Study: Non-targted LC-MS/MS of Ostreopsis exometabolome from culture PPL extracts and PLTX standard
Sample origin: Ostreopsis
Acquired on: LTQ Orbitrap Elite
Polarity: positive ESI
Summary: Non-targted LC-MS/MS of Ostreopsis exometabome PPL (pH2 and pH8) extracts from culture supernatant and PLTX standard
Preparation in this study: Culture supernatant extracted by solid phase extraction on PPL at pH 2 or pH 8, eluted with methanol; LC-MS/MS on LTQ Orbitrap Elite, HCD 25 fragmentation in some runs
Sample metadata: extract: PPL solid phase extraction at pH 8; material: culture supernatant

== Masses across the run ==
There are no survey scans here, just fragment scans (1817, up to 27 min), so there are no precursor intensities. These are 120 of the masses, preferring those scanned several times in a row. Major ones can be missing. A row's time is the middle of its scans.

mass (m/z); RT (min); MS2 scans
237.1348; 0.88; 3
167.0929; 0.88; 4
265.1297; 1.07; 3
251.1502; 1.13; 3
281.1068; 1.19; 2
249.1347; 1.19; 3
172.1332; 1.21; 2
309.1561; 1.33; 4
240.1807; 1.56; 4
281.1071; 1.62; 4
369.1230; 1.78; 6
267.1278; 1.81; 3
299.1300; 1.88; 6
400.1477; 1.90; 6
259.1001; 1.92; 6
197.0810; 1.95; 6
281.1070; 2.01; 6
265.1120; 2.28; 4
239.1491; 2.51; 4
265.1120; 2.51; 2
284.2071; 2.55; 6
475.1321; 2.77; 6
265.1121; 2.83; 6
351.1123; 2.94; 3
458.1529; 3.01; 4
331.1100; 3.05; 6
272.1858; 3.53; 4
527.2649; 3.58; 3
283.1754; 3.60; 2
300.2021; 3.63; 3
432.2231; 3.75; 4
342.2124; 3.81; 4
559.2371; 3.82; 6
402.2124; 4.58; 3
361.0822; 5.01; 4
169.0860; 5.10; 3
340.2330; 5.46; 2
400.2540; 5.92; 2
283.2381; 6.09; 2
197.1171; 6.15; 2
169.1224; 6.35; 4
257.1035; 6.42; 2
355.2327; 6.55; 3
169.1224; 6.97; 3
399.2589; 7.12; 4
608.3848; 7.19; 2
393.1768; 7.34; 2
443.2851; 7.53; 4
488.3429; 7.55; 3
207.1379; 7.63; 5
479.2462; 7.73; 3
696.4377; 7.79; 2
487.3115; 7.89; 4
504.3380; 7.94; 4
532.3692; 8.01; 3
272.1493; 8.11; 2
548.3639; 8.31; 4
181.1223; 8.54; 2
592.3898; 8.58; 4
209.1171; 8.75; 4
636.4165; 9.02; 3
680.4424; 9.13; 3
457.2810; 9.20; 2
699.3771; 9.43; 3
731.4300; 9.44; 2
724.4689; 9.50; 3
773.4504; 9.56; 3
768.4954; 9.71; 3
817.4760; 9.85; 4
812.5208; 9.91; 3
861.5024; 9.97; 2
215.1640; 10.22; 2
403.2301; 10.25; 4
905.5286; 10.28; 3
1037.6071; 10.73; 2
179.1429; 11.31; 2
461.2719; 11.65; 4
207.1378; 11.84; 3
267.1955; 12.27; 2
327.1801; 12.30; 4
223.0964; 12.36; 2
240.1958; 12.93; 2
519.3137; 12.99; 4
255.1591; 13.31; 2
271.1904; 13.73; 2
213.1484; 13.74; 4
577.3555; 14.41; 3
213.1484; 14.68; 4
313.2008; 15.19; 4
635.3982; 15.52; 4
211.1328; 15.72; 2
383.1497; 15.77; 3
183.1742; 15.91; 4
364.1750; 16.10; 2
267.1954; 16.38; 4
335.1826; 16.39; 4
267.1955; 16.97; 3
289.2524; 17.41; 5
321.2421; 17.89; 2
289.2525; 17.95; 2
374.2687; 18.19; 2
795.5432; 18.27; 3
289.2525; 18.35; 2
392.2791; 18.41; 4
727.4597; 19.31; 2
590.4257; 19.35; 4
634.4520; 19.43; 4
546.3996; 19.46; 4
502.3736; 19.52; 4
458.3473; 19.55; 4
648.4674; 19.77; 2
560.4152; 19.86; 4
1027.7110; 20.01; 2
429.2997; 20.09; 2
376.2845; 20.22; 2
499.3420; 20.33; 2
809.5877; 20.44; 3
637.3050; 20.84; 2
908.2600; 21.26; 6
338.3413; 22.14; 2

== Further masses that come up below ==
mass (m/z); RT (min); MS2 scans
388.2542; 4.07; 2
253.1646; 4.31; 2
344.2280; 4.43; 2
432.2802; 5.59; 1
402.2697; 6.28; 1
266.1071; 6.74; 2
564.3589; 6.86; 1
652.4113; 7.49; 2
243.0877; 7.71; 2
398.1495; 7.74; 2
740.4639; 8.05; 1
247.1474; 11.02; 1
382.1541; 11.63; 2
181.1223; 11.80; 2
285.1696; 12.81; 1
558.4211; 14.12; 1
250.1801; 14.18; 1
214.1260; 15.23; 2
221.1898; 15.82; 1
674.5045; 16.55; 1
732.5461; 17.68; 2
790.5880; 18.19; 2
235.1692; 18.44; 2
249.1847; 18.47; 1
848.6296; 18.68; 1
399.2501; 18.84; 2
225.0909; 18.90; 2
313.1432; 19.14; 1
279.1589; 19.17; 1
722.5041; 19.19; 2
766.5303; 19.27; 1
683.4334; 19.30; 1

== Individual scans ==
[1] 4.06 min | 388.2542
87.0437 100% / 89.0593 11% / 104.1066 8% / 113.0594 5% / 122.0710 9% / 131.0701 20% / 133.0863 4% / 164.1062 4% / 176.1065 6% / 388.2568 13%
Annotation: [M+NH4]+ of C16H34O9; best candidate, uncertain: Octaethylene glycol, OCCOCCOCCOCCOCCOCCOCCOCCO. (p = 0.62).
Structure candidates for C16H34O9 [M+NH4]+, most likely first:
Octaethylene glycol, OCCOCCOCCOCCOCCOCCOCCOCCO: 0.62
not listed: 0.38
Annotated peaks:
87.0437 = C4H7O2+
89.0593 = C4H9O2+
113.0594 = C6H9O2+
131.0701 = C6H11O3+
133.0863 = C6H13O3+
164.1062 = C10H14NO+
176.1065 = C11H14NO+
388.2568 = precursor

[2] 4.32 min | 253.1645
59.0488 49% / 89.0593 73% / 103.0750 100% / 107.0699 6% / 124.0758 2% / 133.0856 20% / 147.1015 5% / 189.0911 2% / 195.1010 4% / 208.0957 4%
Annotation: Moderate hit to 2,5,8,11,14-Pentaoxahexadecan-16-ol, COCCOCCOCCOCCOCCO; C11H24O6 as [M+H]+. The formula is firmer than the structure. Class: Organooxygen compounds.
Annotated peaks:
59.0488 = C3H7O+
89.0593 = C4H9O2+
103.0750 = C5H11O2+
133.0856 = C6H13O3+
147.1015 = C7H15O3+

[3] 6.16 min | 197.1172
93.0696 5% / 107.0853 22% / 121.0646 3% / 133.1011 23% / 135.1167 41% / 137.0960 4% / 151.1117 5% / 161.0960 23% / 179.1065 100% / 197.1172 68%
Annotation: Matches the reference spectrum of Loliolide. Formula C11H16O3, ion [M+H]+, structure CC1(C)CC(O)CC2(C)OC(=O)C=C12. Class: Benzofurans.
Annotated peaks:
93.0696 = C7H9+
107.0853 = C8H11+ loss of C3H6O3
121.0646 = C8H9O+ loss of C3H8O2
133.1011 = C10H13+ loss of CH2O2 + H2O
135.1167 = C10H15+ loss of CH2O3
137.0960 = C9H13O+ loss of C2H4O2
151.1117 = C10H15O+ loss of CH2O2
161.0960 = C11H13O+ loss of 2 H2O
179.1065 = C11H15O2+ loss of H2O
197.1172 = precursor

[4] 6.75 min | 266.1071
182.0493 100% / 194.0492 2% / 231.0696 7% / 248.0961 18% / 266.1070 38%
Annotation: Likely CSc1nc(NCC=C(C)CO)c2[nH]cnc2n1 (C11H15N5OS, [M+H]+). (p = 0.80). Likely class: Imidazopyrimidines.
Structure candidates for C11H15N5OS [M+H]+, most likely first:
CSc1nc(NCC=C(C)CO)c2[nH]cnc2n1: 0.80
not listed: 0.20
Annotated peaks:
182.0493 = C6H8N5S+ loss of C5H8O
231.0696 = C11H11N4S+ loss of H2O + NH3
248.0961 = C11H14N5S+ loss of H2O
266.1070 = precursor

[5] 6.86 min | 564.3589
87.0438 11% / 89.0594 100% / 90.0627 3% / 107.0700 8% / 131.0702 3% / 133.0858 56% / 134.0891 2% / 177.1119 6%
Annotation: Tentative: dodecaethylene glycol (C24H50O13, [M+NH4]+), OCCOCCOCCOCCOCCOCCOCCOCCOCCOCCOCCOCCO, or a close isomer. Compound class: Organic oxygen compounds > Organooxygen compounds.
Annotated peaks:
87.0438 = C4H7O2+
89.0594 = C4H9O2+
131.0702 = C6H11O3+
133.0858 = C6H13O3+
177.1119 = C8H17O4+

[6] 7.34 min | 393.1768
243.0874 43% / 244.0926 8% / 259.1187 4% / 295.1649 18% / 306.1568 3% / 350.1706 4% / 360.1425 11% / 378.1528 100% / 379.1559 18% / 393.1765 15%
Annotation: Likely Cc1cc2c(cc1C)N(CC(O)C(O)C(O)CO)c1[nH]c(=O)[nH]c(=O)c1N2C (C18H24N4O6, [M+H]+). (p = 0.71).
Structure candidates for C18H24N4O6 [M+H]+, most likely first:
Cc1cc2c(cc1C)N(CC(O)C(O)C(O)CO)c1[nH]c(=O)[nH]c(=O)c1N2C: 0.71
not listed: 0.29
Annotated peaks:
243.0874 = C12H11N4O2+
295.1649 = C15H23N2O4+ loss of C3H2N2O2
360.1425 = C17H20N4O5+•
378.1528 = C17H22N4O6+•
393.1765 = precursor

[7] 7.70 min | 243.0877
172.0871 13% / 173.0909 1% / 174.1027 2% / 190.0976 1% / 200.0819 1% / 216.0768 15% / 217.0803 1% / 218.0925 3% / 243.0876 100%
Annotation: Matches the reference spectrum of lumichrome. Formula C12H10N4O2, ion [M+H]+, structure Cc1cc2nc3[nH]c(=O)[nH]c(=O)c3nc2cc1C. (Pteridines and derivatives).
Annotated peaks:
172.0871 = C10H10N3+ loss of C2HNO2
200.0819 = C11H10N3O+ loss of HNCO
216.0768 = C11H10N3O2+ loss of HCN
243.0876 = precursor

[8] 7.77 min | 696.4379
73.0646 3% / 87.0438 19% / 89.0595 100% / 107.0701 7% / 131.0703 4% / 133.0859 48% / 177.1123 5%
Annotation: Likely HO-PEG15-OH, OCCOCCOCCOCCOCCOCCOCCOCCOCCOCCOCCOCCOCCOCCOCCO (C30H62O16, [M+NH4]+). (p = 0.89). Likely class: Organooxygen compounds.
Structure candidates for C30H62O16 [M+NH4]+, most likely first:
HO-PEG15-OH, OCCOCCOCCOCCOCCOCCOCCOCCOCCOCCOCCOCCOCCOCCOCCO: 0.89
not listed: 0.11
Annotated peaks:
87.0438 = C4H7O2+
89.0595 = C4H9O2+
107.0701 = C4H11O3+
133.0859 = C6H13O3+
177.1123 = C8H17O4+

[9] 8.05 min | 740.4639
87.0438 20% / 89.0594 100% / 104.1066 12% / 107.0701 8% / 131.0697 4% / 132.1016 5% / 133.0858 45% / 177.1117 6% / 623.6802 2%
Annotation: Likely HO-PEG16-OH, OCCOCCOCCOCCOCCOCCOCCOCCOCCOCCOCCOCCOCCOCCOCCOCCO (C32H66O17, [M+NH4]+). (p = 0.83). Likely class: Organooxygen compounds.
Structure candidates for C32H66O17 [M+NH4]+, most likely first:
HO-PEG16-OH, OCCOCCOCCOCCOCCOCCOCCOCCOCCOCCOCCOCCOCCOCCOCCOCCO: 0.83
not listed: 0.17
Annotated peaks:
87.0438 = C4H7O2+
89.0594 = C4H9O2+
107.0701 = C4H11O3+
131.0697 = C6H11O3+
133.0858 = C6H13O3+
177.1117 = C8H17O4+

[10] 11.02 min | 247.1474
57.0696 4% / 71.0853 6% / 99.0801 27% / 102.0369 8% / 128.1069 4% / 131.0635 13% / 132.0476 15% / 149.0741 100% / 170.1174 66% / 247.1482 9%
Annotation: [M+H]+ of C11H22N2O2S; best candidate, uncertain: CC(C)(C)CC(=O)NCCC(=O)NCCS. (p = 0.60). Likely class: Fatty Acyls.
Structure candidates for C11H22N2O2S [M+H]+, most likely first:
CC(C)(C)CC(=O)NCCC(=O)NCCS: 0.60
not listed: 0.40
Annotated peaks:
57.0696 = C4H9+
71.0853 = C5H11+
99.0801 = C6H11O+
102.0369 = C4H8NS+
131.0635 = C5H11N2S+
132.0476 = C5H10NOS+
149.0741 = C5H13N2OS+ loss of C6H10O
170.1174 = C9H16NO2+ loss of C2H7NS
247.1482 = precursor

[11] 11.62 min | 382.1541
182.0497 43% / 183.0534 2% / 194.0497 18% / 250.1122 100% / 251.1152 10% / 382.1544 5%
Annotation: Likely CSc1nc(NCC=C(C)C)c2ncn(C3OC(CO)C(O)C3O)c2n1 (C16H23N5O4S, [M+H]+). (p = 0.75). Likely class: Purine nucleosides.
Structure candidates for C16H23N5O4S [M+H]+, most likely first:
CSc1nc(NCC=C(C)C)c2ncn(C3OC(CO)C(O)C3O)c2n1: 0.75
not listed: 0.25
Annotated peaks:
182.0497 = C6H8N5S+
194.0497 = C7H8N5S+
250.1122 = C11H16N5S+
382.1544 = precursor

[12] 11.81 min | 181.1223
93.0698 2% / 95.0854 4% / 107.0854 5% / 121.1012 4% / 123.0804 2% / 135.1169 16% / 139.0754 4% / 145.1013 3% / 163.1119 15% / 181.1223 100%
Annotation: Dihydroactinidiolide, C11H16O2, [M+H]+, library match (level 2). SMILES CC1(C)CCCC2(C)OC(=O)C=C12. Belongs to Benzofurans.
Annotated peaks:
93.0698 = C7H9+ loss of C4H8O2
95.0854 = C7H11+ loss of C4H6O2
107.0854 = C8H11+ loss of C3H6O2
121.1012 = C9H13+ loss of C2H4O2
123.0804 = C8H11O+ loss of C3H6O
135.1169 = C10H15+ loss of CH2O2
139.0754 = C8H11O2+ loss of C3H6
145.1013 = C11H13+ loss of 2 H2O
163.1119 = C11H15O+ loss of H2O
181.1223 = precursor

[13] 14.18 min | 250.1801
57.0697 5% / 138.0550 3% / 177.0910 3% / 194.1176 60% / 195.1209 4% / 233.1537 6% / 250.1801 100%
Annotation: [M+H]+ of C15H23NO2; best candidate, uncertain: 3,5-ditert-butyl-4-hydroxybenzamide, CC(C)(C)c1cc(C(N)=O)cc(C(C)(C)C)c1O. (p = 0.61). Likely class: Benzene and substituted derivatives.
Structure candidates for C15H23NO2 [M+H]+, most likely first:
3,5-ditert-butyl-4-hydroxybenzamide, CC(C)(C)c1cc(C(N)=O)cc(C(C)(C)C)c1O: 0.61
2,3-ditert-butyl-4-hydroxybenzamide, CC(C)(C)c1c(O)ccc(C(N)=O)c1C(C)(C)C: 0.04
not listed: 0.35
Annotated peaks:
57.0697 = C4H9+
138.0550 = C7H8NO2+
177.0910 = C11H13O2+ loss of C4H11N
194.1176 = C11H16NO2+ loss of C4H8
233.1537 = C15H21O2+ loss of NH3
250.1801 = precursor

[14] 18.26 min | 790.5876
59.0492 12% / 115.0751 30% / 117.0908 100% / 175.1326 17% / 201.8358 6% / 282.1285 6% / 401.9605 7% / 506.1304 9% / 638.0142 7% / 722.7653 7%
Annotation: Likely CC(O)COC(C)COC(C)COC(C)COC(C)COC(C)COC(C)COC(C)COC(C)COC(C)COC(C)COC(C)COC(C)CO (C39H80O14, [M+NH4]+). (p = 0.74). Likely class: Organooxygen compounds.
Structure candidates for C39H80O14 [M+NH4]+, most likely first:
CC(O)COC(C)COC(C)COC(C)COC(C)COC(C)COC(C)COC(C)COC(C)COC(C)COC(C)COC(C)COC(C)CO: 0.74
not listed: 0.26
Annotated peaks:
59.0492 = C3H7O+
115.0751 = C6H11O2+
117.0908 = C6H13O2+
175.1326 = C9H19O3+

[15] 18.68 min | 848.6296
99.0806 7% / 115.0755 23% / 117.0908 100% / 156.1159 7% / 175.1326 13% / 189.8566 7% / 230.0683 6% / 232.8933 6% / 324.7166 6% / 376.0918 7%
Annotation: Likely CC(O)COC(C)COC(C)COC(C)COC(C)COC(C)COC(C)COC(C)COC(C)COC(C)COC(C)COC(C)COC(C)COC(C)CO (C42H86O15, [M+NH4]+). (p = 0.73). Likely class: Organooxygen compounds.
Structure candidates for C42H86O15 [M+NH4]+, most likely first:
CC(O)COC(C)COC(C)COC(C)COC(C)COC(C)COC(C)COC(C)COC(C)COC(C)COC(C)COC(C)COC(C)COC(C)CO: 0.73
not listed: 0.27
Annotated peaks:
99.0806 = C6H11O+
115.0755 = C6H11O2+
117.0908 = C6H13O2+
175.1326 = C9H19O3+

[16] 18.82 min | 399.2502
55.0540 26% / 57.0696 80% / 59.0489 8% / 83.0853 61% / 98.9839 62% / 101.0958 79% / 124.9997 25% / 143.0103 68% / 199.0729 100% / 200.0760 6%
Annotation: [M+H]+, C18H39O7P, CCCCOCCOP(=O)(OCCOCCCC)OCCOCCCC, Tri(butoxyethyl)phosphate [level 2]. (Organic acids and derivatives > Organic phosphoric acids and derivatives).
Annotated peaks:
55.0540 = C4H7+
57.0696 = C4H9+
59.0489 = C3H7O+
83.0853 = C6H11+
98.9839 = H4O4P+
101.0958 = C6H13O+
124.9997 = C2H6O4P+
143.0103 = C2H8O5P+
199.0729 = C6H16O5P+

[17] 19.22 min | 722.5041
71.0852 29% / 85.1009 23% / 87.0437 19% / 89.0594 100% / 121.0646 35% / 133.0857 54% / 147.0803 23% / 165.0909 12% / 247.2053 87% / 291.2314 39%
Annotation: [M+NH4]+ of C37H68O12; a weak lead is CCCCCCCCCc1ccc(OCCOCCOCCOCCOCCOCCOCCOCCOCCOCCOCCO)cc1 or something close to it. (p = 0.52). Likely class: Phenol ethers.
Structure candidates for C37H68O12 [M+NH4]+, most likely first:
CCCCCCCCCc1ccc(OCCOCCOCCOCCOCCOCCOCCOCCOCCOCCOCCO)cc1: 0.37
CCCCCCC(C)(C)c1ccc(OCCOCCOCCOCCOCCOCCOCCOCCOCCOCCOCCO)cc1: 0.11
CCC(C)CCC(CC)c1ccc(OCCOCCOCCOCCOCCOCCOCCOCCOCCOCCOCCO)cc1: 0.06
not listed: 0.46
Annotated peaks:
71.0852 = C5H11+
85.1009 = C6H13+
87.0437 = C4H7O2+
89.0594 = C4H9O2+
121.0646 = C8H9O+
133.0857 = C6H13O3+
147.0803 = C10H11O+
165.0909 = C10H13O2+
247.2053 = C17H27O+
291.2314 = C19H31O2+

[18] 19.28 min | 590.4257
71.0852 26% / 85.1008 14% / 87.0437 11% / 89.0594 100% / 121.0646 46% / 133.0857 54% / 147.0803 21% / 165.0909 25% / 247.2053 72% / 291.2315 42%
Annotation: [M+NH4]+ of C31H56O9; a weak lead is CCCCCCCCCc1ccc(OCCOCCOCCOCCOCCOCCOCCOCCO)cc1 or something close to it. (p = 0.52). Likely class: Phenol ethers.
Structure candidates for C31H56O9 [M+NH4]+, most likely first:
CCCCCCCCCc1ccc(OCCOCCOCCOCCOCCOCCOCCOCCO)cc1: 0.30
CCCCCCC(C)(C)c1ccc(OCCOCCOCCOCCOCCOCCOCCOCCO)cc1: 0.20
not listed: 0.50
Annotated peaks:
71.0852 = C5H11+
85.1008 = C6H13+
87.0437 = C4H7O2+
121.0646 = C8H9O+
147.0803 = C10H11O+
165.0909 = C10H13O2+
247.2053 = C17H27O+
291.2315 = C19H31O2+

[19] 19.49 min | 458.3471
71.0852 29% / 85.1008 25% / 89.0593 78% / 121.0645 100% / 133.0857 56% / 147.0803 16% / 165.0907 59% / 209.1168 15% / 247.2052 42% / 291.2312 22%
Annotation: [M+NH4]+ of C25H44O6; a weak lead is CCCCCCCCCc1ccc(OCCOCCOCCOCCOCCO)cc1 or something close to it. (p = 0.51). Likely class: Benzene and substituted derivatives.
Structure candidates for C25H44O6 [M+NH4]+, most likely first:
CCCCCCCCCc1ccc(OCCOCCOCCOCCOCCO)cc1: 0.17
CCCCCCC(C)(C)c1ccc(OCCOCCOCCOCCOCCO)cc1: 0.13
not listed: 0.70
Annotated peaks:
71.0852 = C5H11+
85.1008 = C6H13+
121.0645 = C8H9O+
147.0803 = C10H11O+
165.0907 = C10H13O2+
209.1168 = C12H17O3+
247.2052 = C17H27O+

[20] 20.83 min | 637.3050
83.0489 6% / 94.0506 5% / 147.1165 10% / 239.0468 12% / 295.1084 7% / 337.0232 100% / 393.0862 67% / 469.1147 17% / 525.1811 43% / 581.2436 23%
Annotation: [M+H]+ of C33H50O8P2; best candidate, uncertain: CC(C)(C)c1ccc(OP2(=O)OCC3(CO2)COP(=O)(Oc2ccc(C(C)(C)C)cc2C(C)(C)C)OC3)c(C(C)(C)C)c1. (p = 0.63).
Structure candidates for C33H50O8P2 [M+H]+, most likely first:
CC(C)(C)c1ccc(OP2(=O)OCC3(CO2)COP(=O)(Oc2ccc(C(C)(C)C)cc2C(C)(C)C)OC3)c(C(C)(C)C)c1: 0.63
not listed: 0.37
Annotated peaks:
83.0489 = C5H7O+
147.1165 = C11H15+
239.0468 = C11H12O4P+
295.1084 = C15H20O4P+
337.0232 = C11H15O8P2+
393.0862 = C15H23O8P2+
525.1811 = C25H35O8P2+
581.2436 = C29H43O8P2+ loss of C4H8

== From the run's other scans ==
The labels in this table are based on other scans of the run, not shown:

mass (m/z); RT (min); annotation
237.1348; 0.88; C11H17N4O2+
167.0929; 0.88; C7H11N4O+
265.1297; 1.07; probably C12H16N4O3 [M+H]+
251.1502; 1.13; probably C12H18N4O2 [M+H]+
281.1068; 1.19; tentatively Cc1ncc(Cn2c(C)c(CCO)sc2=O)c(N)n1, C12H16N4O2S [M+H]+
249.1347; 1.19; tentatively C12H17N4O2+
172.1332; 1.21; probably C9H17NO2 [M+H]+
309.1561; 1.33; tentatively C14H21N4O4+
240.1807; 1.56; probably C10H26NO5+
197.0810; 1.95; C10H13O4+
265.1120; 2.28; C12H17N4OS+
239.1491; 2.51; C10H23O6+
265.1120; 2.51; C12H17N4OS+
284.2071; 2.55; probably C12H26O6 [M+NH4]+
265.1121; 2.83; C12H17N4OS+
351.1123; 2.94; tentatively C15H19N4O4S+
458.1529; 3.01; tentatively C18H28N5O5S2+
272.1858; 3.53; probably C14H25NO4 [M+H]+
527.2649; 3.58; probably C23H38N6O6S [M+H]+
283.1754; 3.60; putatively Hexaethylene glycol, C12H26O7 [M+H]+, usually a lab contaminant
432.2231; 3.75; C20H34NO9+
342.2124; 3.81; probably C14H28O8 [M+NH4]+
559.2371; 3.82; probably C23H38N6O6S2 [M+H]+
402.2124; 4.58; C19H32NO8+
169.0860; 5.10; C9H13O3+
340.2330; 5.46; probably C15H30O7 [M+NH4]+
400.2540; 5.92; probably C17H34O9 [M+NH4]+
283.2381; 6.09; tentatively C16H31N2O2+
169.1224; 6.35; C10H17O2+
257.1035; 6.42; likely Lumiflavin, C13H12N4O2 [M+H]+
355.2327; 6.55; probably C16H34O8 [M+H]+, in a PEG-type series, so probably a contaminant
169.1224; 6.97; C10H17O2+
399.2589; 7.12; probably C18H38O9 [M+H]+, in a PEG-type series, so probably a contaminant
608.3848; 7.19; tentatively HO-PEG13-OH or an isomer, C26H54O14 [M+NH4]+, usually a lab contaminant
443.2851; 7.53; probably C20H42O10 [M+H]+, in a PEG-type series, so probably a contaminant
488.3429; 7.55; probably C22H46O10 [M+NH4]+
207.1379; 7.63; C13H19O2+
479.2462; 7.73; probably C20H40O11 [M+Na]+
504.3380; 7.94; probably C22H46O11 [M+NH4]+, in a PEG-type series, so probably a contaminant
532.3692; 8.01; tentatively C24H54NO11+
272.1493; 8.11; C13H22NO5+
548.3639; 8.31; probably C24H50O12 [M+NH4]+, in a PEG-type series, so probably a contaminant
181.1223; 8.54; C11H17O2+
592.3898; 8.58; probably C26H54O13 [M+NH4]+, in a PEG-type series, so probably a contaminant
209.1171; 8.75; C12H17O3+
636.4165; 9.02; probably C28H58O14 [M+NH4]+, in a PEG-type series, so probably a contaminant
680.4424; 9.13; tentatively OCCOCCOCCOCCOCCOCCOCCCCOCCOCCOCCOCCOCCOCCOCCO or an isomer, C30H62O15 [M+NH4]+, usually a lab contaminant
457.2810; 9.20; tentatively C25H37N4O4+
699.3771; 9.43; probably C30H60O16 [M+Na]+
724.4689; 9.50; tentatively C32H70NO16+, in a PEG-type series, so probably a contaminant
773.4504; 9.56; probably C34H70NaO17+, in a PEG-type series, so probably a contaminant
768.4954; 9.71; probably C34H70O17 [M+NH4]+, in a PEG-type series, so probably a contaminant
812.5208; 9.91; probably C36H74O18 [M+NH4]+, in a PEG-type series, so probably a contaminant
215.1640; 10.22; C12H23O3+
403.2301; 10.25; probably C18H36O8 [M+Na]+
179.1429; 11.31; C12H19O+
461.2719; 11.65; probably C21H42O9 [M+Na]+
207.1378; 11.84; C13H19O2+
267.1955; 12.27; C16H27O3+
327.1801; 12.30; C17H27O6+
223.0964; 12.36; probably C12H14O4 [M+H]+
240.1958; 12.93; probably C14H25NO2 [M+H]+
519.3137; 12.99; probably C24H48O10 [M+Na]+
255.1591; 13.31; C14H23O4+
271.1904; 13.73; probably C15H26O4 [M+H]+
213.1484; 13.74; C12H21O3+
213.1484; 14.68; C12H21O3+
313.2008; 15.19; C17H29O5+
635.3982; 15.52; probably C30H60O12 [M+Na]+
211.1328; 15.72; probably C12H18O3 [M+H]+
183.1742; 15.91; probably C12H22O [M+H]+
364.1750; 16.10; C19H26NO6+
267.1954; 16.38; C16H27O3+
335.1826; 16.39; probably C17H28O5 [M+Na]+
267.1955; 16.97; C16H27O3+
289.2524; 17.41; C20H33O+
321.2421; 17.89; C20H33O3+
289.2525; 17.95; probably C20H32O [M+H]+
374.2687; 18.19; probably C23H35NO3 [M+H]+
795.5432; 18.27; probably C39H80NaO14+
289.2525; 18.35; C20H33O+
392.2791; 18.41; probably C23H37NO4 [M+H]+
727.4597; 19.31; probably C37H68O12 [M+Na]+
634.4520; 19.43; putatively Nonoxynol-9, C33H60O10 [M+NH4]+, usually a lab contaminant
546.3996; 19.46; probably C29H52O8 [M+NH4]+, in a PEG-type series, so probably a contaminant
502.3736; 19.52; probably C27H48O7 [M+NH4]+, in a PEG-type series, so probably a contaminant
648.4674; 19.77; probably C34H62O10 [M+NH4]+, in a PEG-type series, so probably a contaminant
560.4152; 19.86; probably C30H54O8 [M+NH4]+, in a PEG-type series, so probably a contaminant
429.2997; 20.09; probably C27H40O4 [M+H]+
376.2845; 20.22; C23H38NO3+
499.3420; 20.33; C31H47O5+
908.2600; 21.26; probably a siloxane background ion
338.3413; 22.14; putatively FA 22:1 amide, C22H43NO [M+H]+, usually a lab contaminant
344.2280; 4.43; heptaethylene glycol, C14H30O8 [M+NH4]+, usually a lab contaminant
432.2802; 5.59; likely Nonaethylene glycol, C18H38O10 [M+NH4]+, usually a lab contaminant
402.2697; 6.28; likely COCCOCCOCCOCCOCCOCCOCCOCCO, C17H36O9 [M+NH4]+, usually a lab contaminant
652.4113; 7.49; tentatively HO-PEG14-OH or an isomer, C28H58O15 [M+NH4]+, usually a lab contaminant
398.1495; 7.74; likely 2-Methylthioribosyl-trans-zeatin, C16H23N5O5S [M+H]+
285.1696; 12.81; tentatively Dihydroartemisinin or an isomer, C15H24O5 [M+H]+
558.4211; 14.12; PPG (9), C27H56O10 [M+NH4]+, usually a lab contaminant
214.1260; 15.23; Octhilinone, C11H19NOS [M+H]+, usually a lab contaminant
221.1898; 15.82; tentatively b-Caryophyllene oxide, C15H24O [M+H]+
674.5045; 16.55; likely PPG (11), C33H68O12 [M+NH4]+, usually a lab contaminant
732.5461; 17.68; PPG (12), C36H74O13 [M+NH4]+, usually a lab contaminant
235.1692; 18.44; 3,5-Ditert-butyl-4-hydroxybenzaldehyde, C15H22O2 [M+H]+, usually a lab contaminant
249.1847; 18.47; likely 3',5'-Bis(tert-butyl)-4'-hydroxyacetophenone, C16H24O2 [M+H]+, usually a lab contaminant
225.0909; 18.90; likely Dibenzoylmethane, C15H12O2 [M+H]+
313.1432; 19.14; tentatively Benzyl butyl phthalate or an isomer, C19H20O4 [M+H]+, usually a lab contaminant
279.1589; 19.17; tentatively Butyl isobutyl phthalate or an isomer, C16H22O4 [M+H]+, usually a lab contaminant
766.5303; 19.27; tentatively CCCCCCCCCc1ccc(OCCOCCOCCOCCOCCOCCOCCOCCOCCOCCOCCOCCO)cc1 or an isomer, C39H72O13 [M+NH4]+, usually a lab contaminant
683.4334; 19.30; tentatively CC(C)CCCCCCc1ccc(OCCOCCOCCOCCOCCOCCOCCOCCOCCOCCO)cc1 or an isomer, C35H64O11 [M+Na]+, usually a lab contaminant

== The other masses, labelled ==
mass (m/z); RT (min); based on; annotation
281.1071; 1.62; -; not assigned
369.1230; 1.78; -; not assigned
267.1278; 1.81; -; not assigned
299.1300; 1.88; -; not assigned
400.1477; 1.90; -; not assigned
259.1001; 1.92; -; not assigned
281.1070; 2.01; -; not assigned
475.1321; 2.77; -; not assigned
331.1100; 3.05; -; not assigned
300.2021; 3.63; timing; probably [M+NH4]+ of the molecule that gives 283.1754 (putatively Hexaethylene glycol), usually a lab contaminant
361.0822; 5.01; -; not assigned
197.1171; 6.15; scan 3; putatively Loliolide, C11H16O3 [M+H]+
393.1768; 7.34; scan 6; likely Cc1cc2c(cc1C)N(CC(O)C(O)C(O)CO)c1[nH]c(=O)[nH]c(=O)c1N2C, C18H24N4O6 [M+H]+
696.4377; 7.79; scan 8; likely HO-PEG15-OH, C30H62O16 [M+NH4]+, usually a lab contaminant
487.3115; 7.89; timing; probably [M+H]+ of the molecule that gives 504.3380 (C22H46O11), in a PEG-type series, so probably a contaminant
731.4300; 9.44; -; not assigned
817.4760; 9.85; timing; probably [M+Na]+ of the molecule that gives 812.5208 (C36H74O18), in a PEG-type series, so probably a contaminant
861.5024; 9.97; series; probably an ethoxylated polymer, in a series with steps of C2H4O
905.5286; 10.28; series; probably an ethoxylated polymer, in a series with steps of C2H4O
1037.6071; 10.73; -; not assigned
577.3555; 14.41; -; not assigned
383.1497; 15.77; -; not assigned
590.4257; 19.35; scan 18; tentatively CCCCCCCCCc1ccc(OCCOCCOCCOCCOCCOCCOCCOCCO)cc1 or an isomer, C31H56O9 [M+NH4]+, usually a lab contaminant
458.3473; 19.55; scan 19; tentatively CCCCCCCCCc1ccc(OCCOCCOCCOCCOCCO)cc1 or an isomer, C25H44O6 [M+NH4]+, usually a lab contaminant
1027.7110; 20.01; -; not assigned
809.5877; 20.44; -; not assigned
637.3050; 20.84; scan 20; tentatively CC(C)(C)c1ccc(OP2(=O)OCC3(CO2)COP(=O)(Oc2ccc(C(C)(C)C)cc2C(C)(C)C)OC3)c(C(C)(C)C)c1, C33H50O8P2 [M+H]+, usually a lab contaminant
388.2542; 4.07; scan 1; tentatively Octaethylene glycol, C16H34O9 [M+NH4]+, usually a lab contaminant
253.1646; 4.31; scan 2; tentatively 2,5,8,11,14-Pentaoxahexadecan-16-ol or an isomer, C11H24O6 [M+H]+, usually a lab contaminant
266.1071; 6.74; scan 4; likely CSc1nc(NCC=C(C)CO)c2[nH]cnc2n1, C11H15N5OS [M+H]+
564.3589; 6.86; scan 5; tentatively dodecaethylene glycol or an isomer, C24H50O13 [M+NH4]+, usually a lab contaminant
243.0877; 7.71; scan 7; putatively lumichrome, C12H10N4O2 [M+H]+
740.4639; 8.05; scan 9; likely HO-PEG16-OH, C32H66O17 [M+NH4]+, usually a lab contaminant
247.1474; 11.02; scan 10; tentatively CC(C)(C)CC(=O)NCCC(=O)NCCS, C11H22N2O2S [M+H]+
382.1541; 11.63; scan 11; likely CSc1nc(NCC=C(C)C)c2ncn(C3OC(CO)C(O)C3O)c2n1, C16H23N5O4S [M+H]+
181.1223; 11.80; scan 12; putatively Dihydroactinidiolide, C11H16O2 [M+H]+
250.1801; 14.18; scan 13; tentatively 3,5-ditert-butyl-4-hydroxybenzamide, C15H23NO2 [M+H]+, usually a lab contaminant
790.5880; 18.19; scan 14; likely CC(O)COC(C)COC(C)COC(C)COC(C)COC(C)COC(C)COC(C)COC(C)COC(C)COC(C)COC(C)COC(C)CO, C39H80O14 [M+NH4]+, usually a lab contaminant
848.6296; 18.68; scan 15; likely CC(O)COC(C)COC(C)COC(C)COC(C)COC(C)COC(C)COC(C)COC(C)COC(C)COC(C)COC(C)COC(C)COC(C)CO, C42H86O15 [M+NH4]+, usually a lab contaminant
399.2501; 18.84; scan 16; putatively Tri(butoxyethyl)phosphate, C18H39O7P [M+H]+, usually a lab contaminant
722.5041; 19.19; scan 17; tentatively CCCCCCCCCc1ccc(OCCOCCOCCOCCOCCOCCOCCOCCOCCOCCOCCO)cc1 or an isomer, C37H68O12 [M+NH4]+, usually a lab contaminant

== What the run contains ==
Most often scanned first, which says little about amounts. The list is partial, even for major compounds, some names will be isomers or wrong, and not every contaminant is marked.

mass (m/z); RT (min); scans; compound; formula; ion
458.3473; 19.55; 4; tentatively CCCCCCCCCc1ccc(OCCOCCOCCOCCOCCO)cc1 or an isomer, usually a lab contaminant; C25H44O6; [M+NH4]+
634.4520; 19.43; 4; putatively Nonoxynol-9, usually a lab contaminant; C33H60O10; [M+NH4]+
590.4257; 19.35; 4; tentatively CCCCCCCCCc1ccc(OCCOCCOCCOCCOCCOCCOCCOCCO)cc1 or an isomer, usually a lab contaminant; C31H56O9; [M+NH4]+
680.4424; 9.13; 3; tentatively OCCOCCOCCOCCOCCOCCOCCCCOCCOCCOCCOCCOCCOCCOCCO or an isomer, usually a lab contaminant; C30H62O15; [M+NH4]+
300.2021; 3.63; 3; putatively Hexaethylene glycol, usually a lab contaminant; C12H26O7; probably [M+NH4]+
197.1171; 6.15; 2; putatively Loliolide; C11H16O3; [M+H]+
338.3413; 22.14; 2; putatively FA 22:1 amide, usually a lab contaminant; C22H43NO; [M+H]+
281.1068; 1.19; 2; tentatively Cc1ncc(Cn2c(C)c(CCO)sc2=O)c(N)n1; C12H16N4O2S; [M+H]+
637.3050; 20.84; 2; tentatively CC(C)(C)c1ccc(OP2(=O)OCC3(CO2)COP(=O)(Oc2ccc(C(C)(C)C)cc2C(C)(C)C)OC3)c(C(C)(C)C)c1, usually a lab contaminant; C33H50O8P2; [M+H]+
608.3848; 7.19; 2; tentatively HO-PEG13-OH or an isomer, usually a lab contaminant; C26H54O14; [M+NH4]+
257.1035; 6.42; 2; likely Lumiflavin; C13H12N4O2; [M+H]+
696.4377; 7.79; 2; likely HO-PEG15-OH, usually a lab contaminant; C30H62O16; [M+NH4]+
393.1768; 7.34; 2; likely Cc1cc2c(cc1C)N(CC(O)C(O)C(O)CO)c1[nH]c(=O)[nH]c(=O)c1N2C; C18H24N4O6; [M+H]+
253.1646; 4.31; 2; tentatively 2,5,8,11,14-Pentaoxahexadecan-16-ol or an isomer, usually a lab contaminant; C11H24O6; [M+H]+
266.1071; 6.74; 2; likely CSc1nc(NCC=C(C)CO)c2[nH]cnc2n1; C11H15N5OS; [M+H]+
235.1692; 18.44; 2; 3,5-Ditert-butyl-4-hydroxybenzaldehyde, usually a lab contaminant; C15H22O2; [M+H]+
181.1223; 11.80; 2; putatively Dihydroactinidiolide; C11H16O2; [M+H]+
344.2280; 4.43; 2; heptaethylene glycol, usually a lab contaminant; C14H30O8; [M+NH4]+
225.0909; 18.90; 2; likely Dibenzoylmethane; C15H12O2; [M+H]+
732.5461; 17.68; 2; PPG (12), usually a lab contaminant; C36H74O13; [M+NH4]+
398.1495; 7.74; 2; likely 2-Methylthioribosyl-trans-zeatin; C16H23N5O5S; [M+H]+
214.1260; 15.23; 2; Octhilinone, usually a lab contaminant; C11H19NOS; [M+H]+
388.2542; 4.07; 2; tentatively Octaethylene glycol, usually a lab contaminant; C16H34O9; [M+NH4]+
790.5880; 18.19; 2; likely CC(O)COC(C)COC(C)COC(C)COC(C)COC(C)COC(C)COC(C)COC(C)COC(C)COC(C)COC(C)COC(C)CO, usually a lab contaminant; C39H80O14; [M+NH4]+
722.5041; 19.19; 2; tentatively CCCCCCCCCc1ccc(OCCOCCOCCOCCOCCOCCOCCOCCOCCOCCOCCO)cc1 or an isomer, usually a lab contaminant; C37H68O12; [M+NH4]+
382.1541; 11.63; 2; likely CSc1nc(NCC=C(C)C)c2ncn(C3OC(CO)C(O)C3O)c2n1; C16H23N5O4S; [M+H]+
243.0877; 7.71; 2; putatively lumichrome; C12H10N4O2; [M+H]+
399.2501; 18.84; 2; putatively Tri(butoxyethyl)phosphate, usually a lab contaminant; C18H39O7P; [M+H]+
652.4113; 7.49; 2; tentatively HO-PEG14-OH or an isomer, usually a lab contaminant; C28H58O15; [M+NH4]+
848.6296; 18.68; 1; likely CC(O)COC(C)COC(C)COC(C)COC(C)COC(C)COC(C)COC(C)COC(C)COC(C)COC(C)COC(C)COC(C)COC(C)CO, usually a lab contaminant; C42H86O15; [M+NH4]+
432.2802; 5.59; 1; likely Nonaethylene glycol, usually a lab contaminant; C18H38O10; [M+NH4]+
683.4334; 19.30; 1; tentatively CC(C)CCCCCCc1ccc(OCCOCCOCCOCCOCCOCCOCCOCCOCCOCCO)cc1 or an isomer, usually a lab contaminant; C35H64O11; [M+Na]+
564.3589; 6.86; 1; tentatively dodecaethylene glycol or an isomer, usually a lab contaminant; C24H50O13; [M+NH4]+
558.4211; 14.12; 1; PPG (9), usually a lab contaminant; C27H56O10; [M+NH4]+
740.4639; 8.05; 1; likely HO-PEG16-OH, usually a lab contaminant; C32H66O17; [M+NH4]+
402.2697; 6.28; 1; likely COCCOCCOCCOCCOCCOCCOCCOCCO, usually a lab contaminant; C17H36O9; [M+NH4]+
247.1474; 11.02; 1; tentatively CC(C)(C)CC(=O)NCCC(=O)NCCS; C11H22N2O2S; [M+H]+
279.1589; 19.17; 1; tentatively Butyl isobutyl phthalate or an isomer, usually a lab contaminant; C16H22O4; [M+H]+
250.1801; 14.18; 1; tentatively 3,5-ditert-butyl-4-hydroxybenzamide, usually a lab contaminant; C15H23NO2; [M+H]+
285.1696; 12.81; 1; tentatively Dihydroartemisinin or an isomer; C15H24O5; [M+H]+
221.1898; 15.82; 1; tentatively b-Caryophyllene oxide; C15H24O; [M+H]+
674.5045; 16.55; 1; likely PPG (11), usually a lab contaminant; C33H68O12; [M+NH4]+
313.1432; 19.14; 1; tentatively Benzyl butyl phthalate or an isomer, usually a lab contaminant; C19H20O4; [M+H]+
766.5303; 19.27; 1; tentatively CCCCCCCCCc1ccc(OCCOCCOCCOCCOCCOCCOCCOCCOCCOCCOCCOCCO)cc1 or an isomer, usually a lab contaminant; C39H72O13; [M+NH4]+
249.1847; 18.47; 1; likely 3',5'-Bis(tert-butyl)-4'-hydroxyacetophenone, usually a lab contaminant; C16H24O2; [M+H]+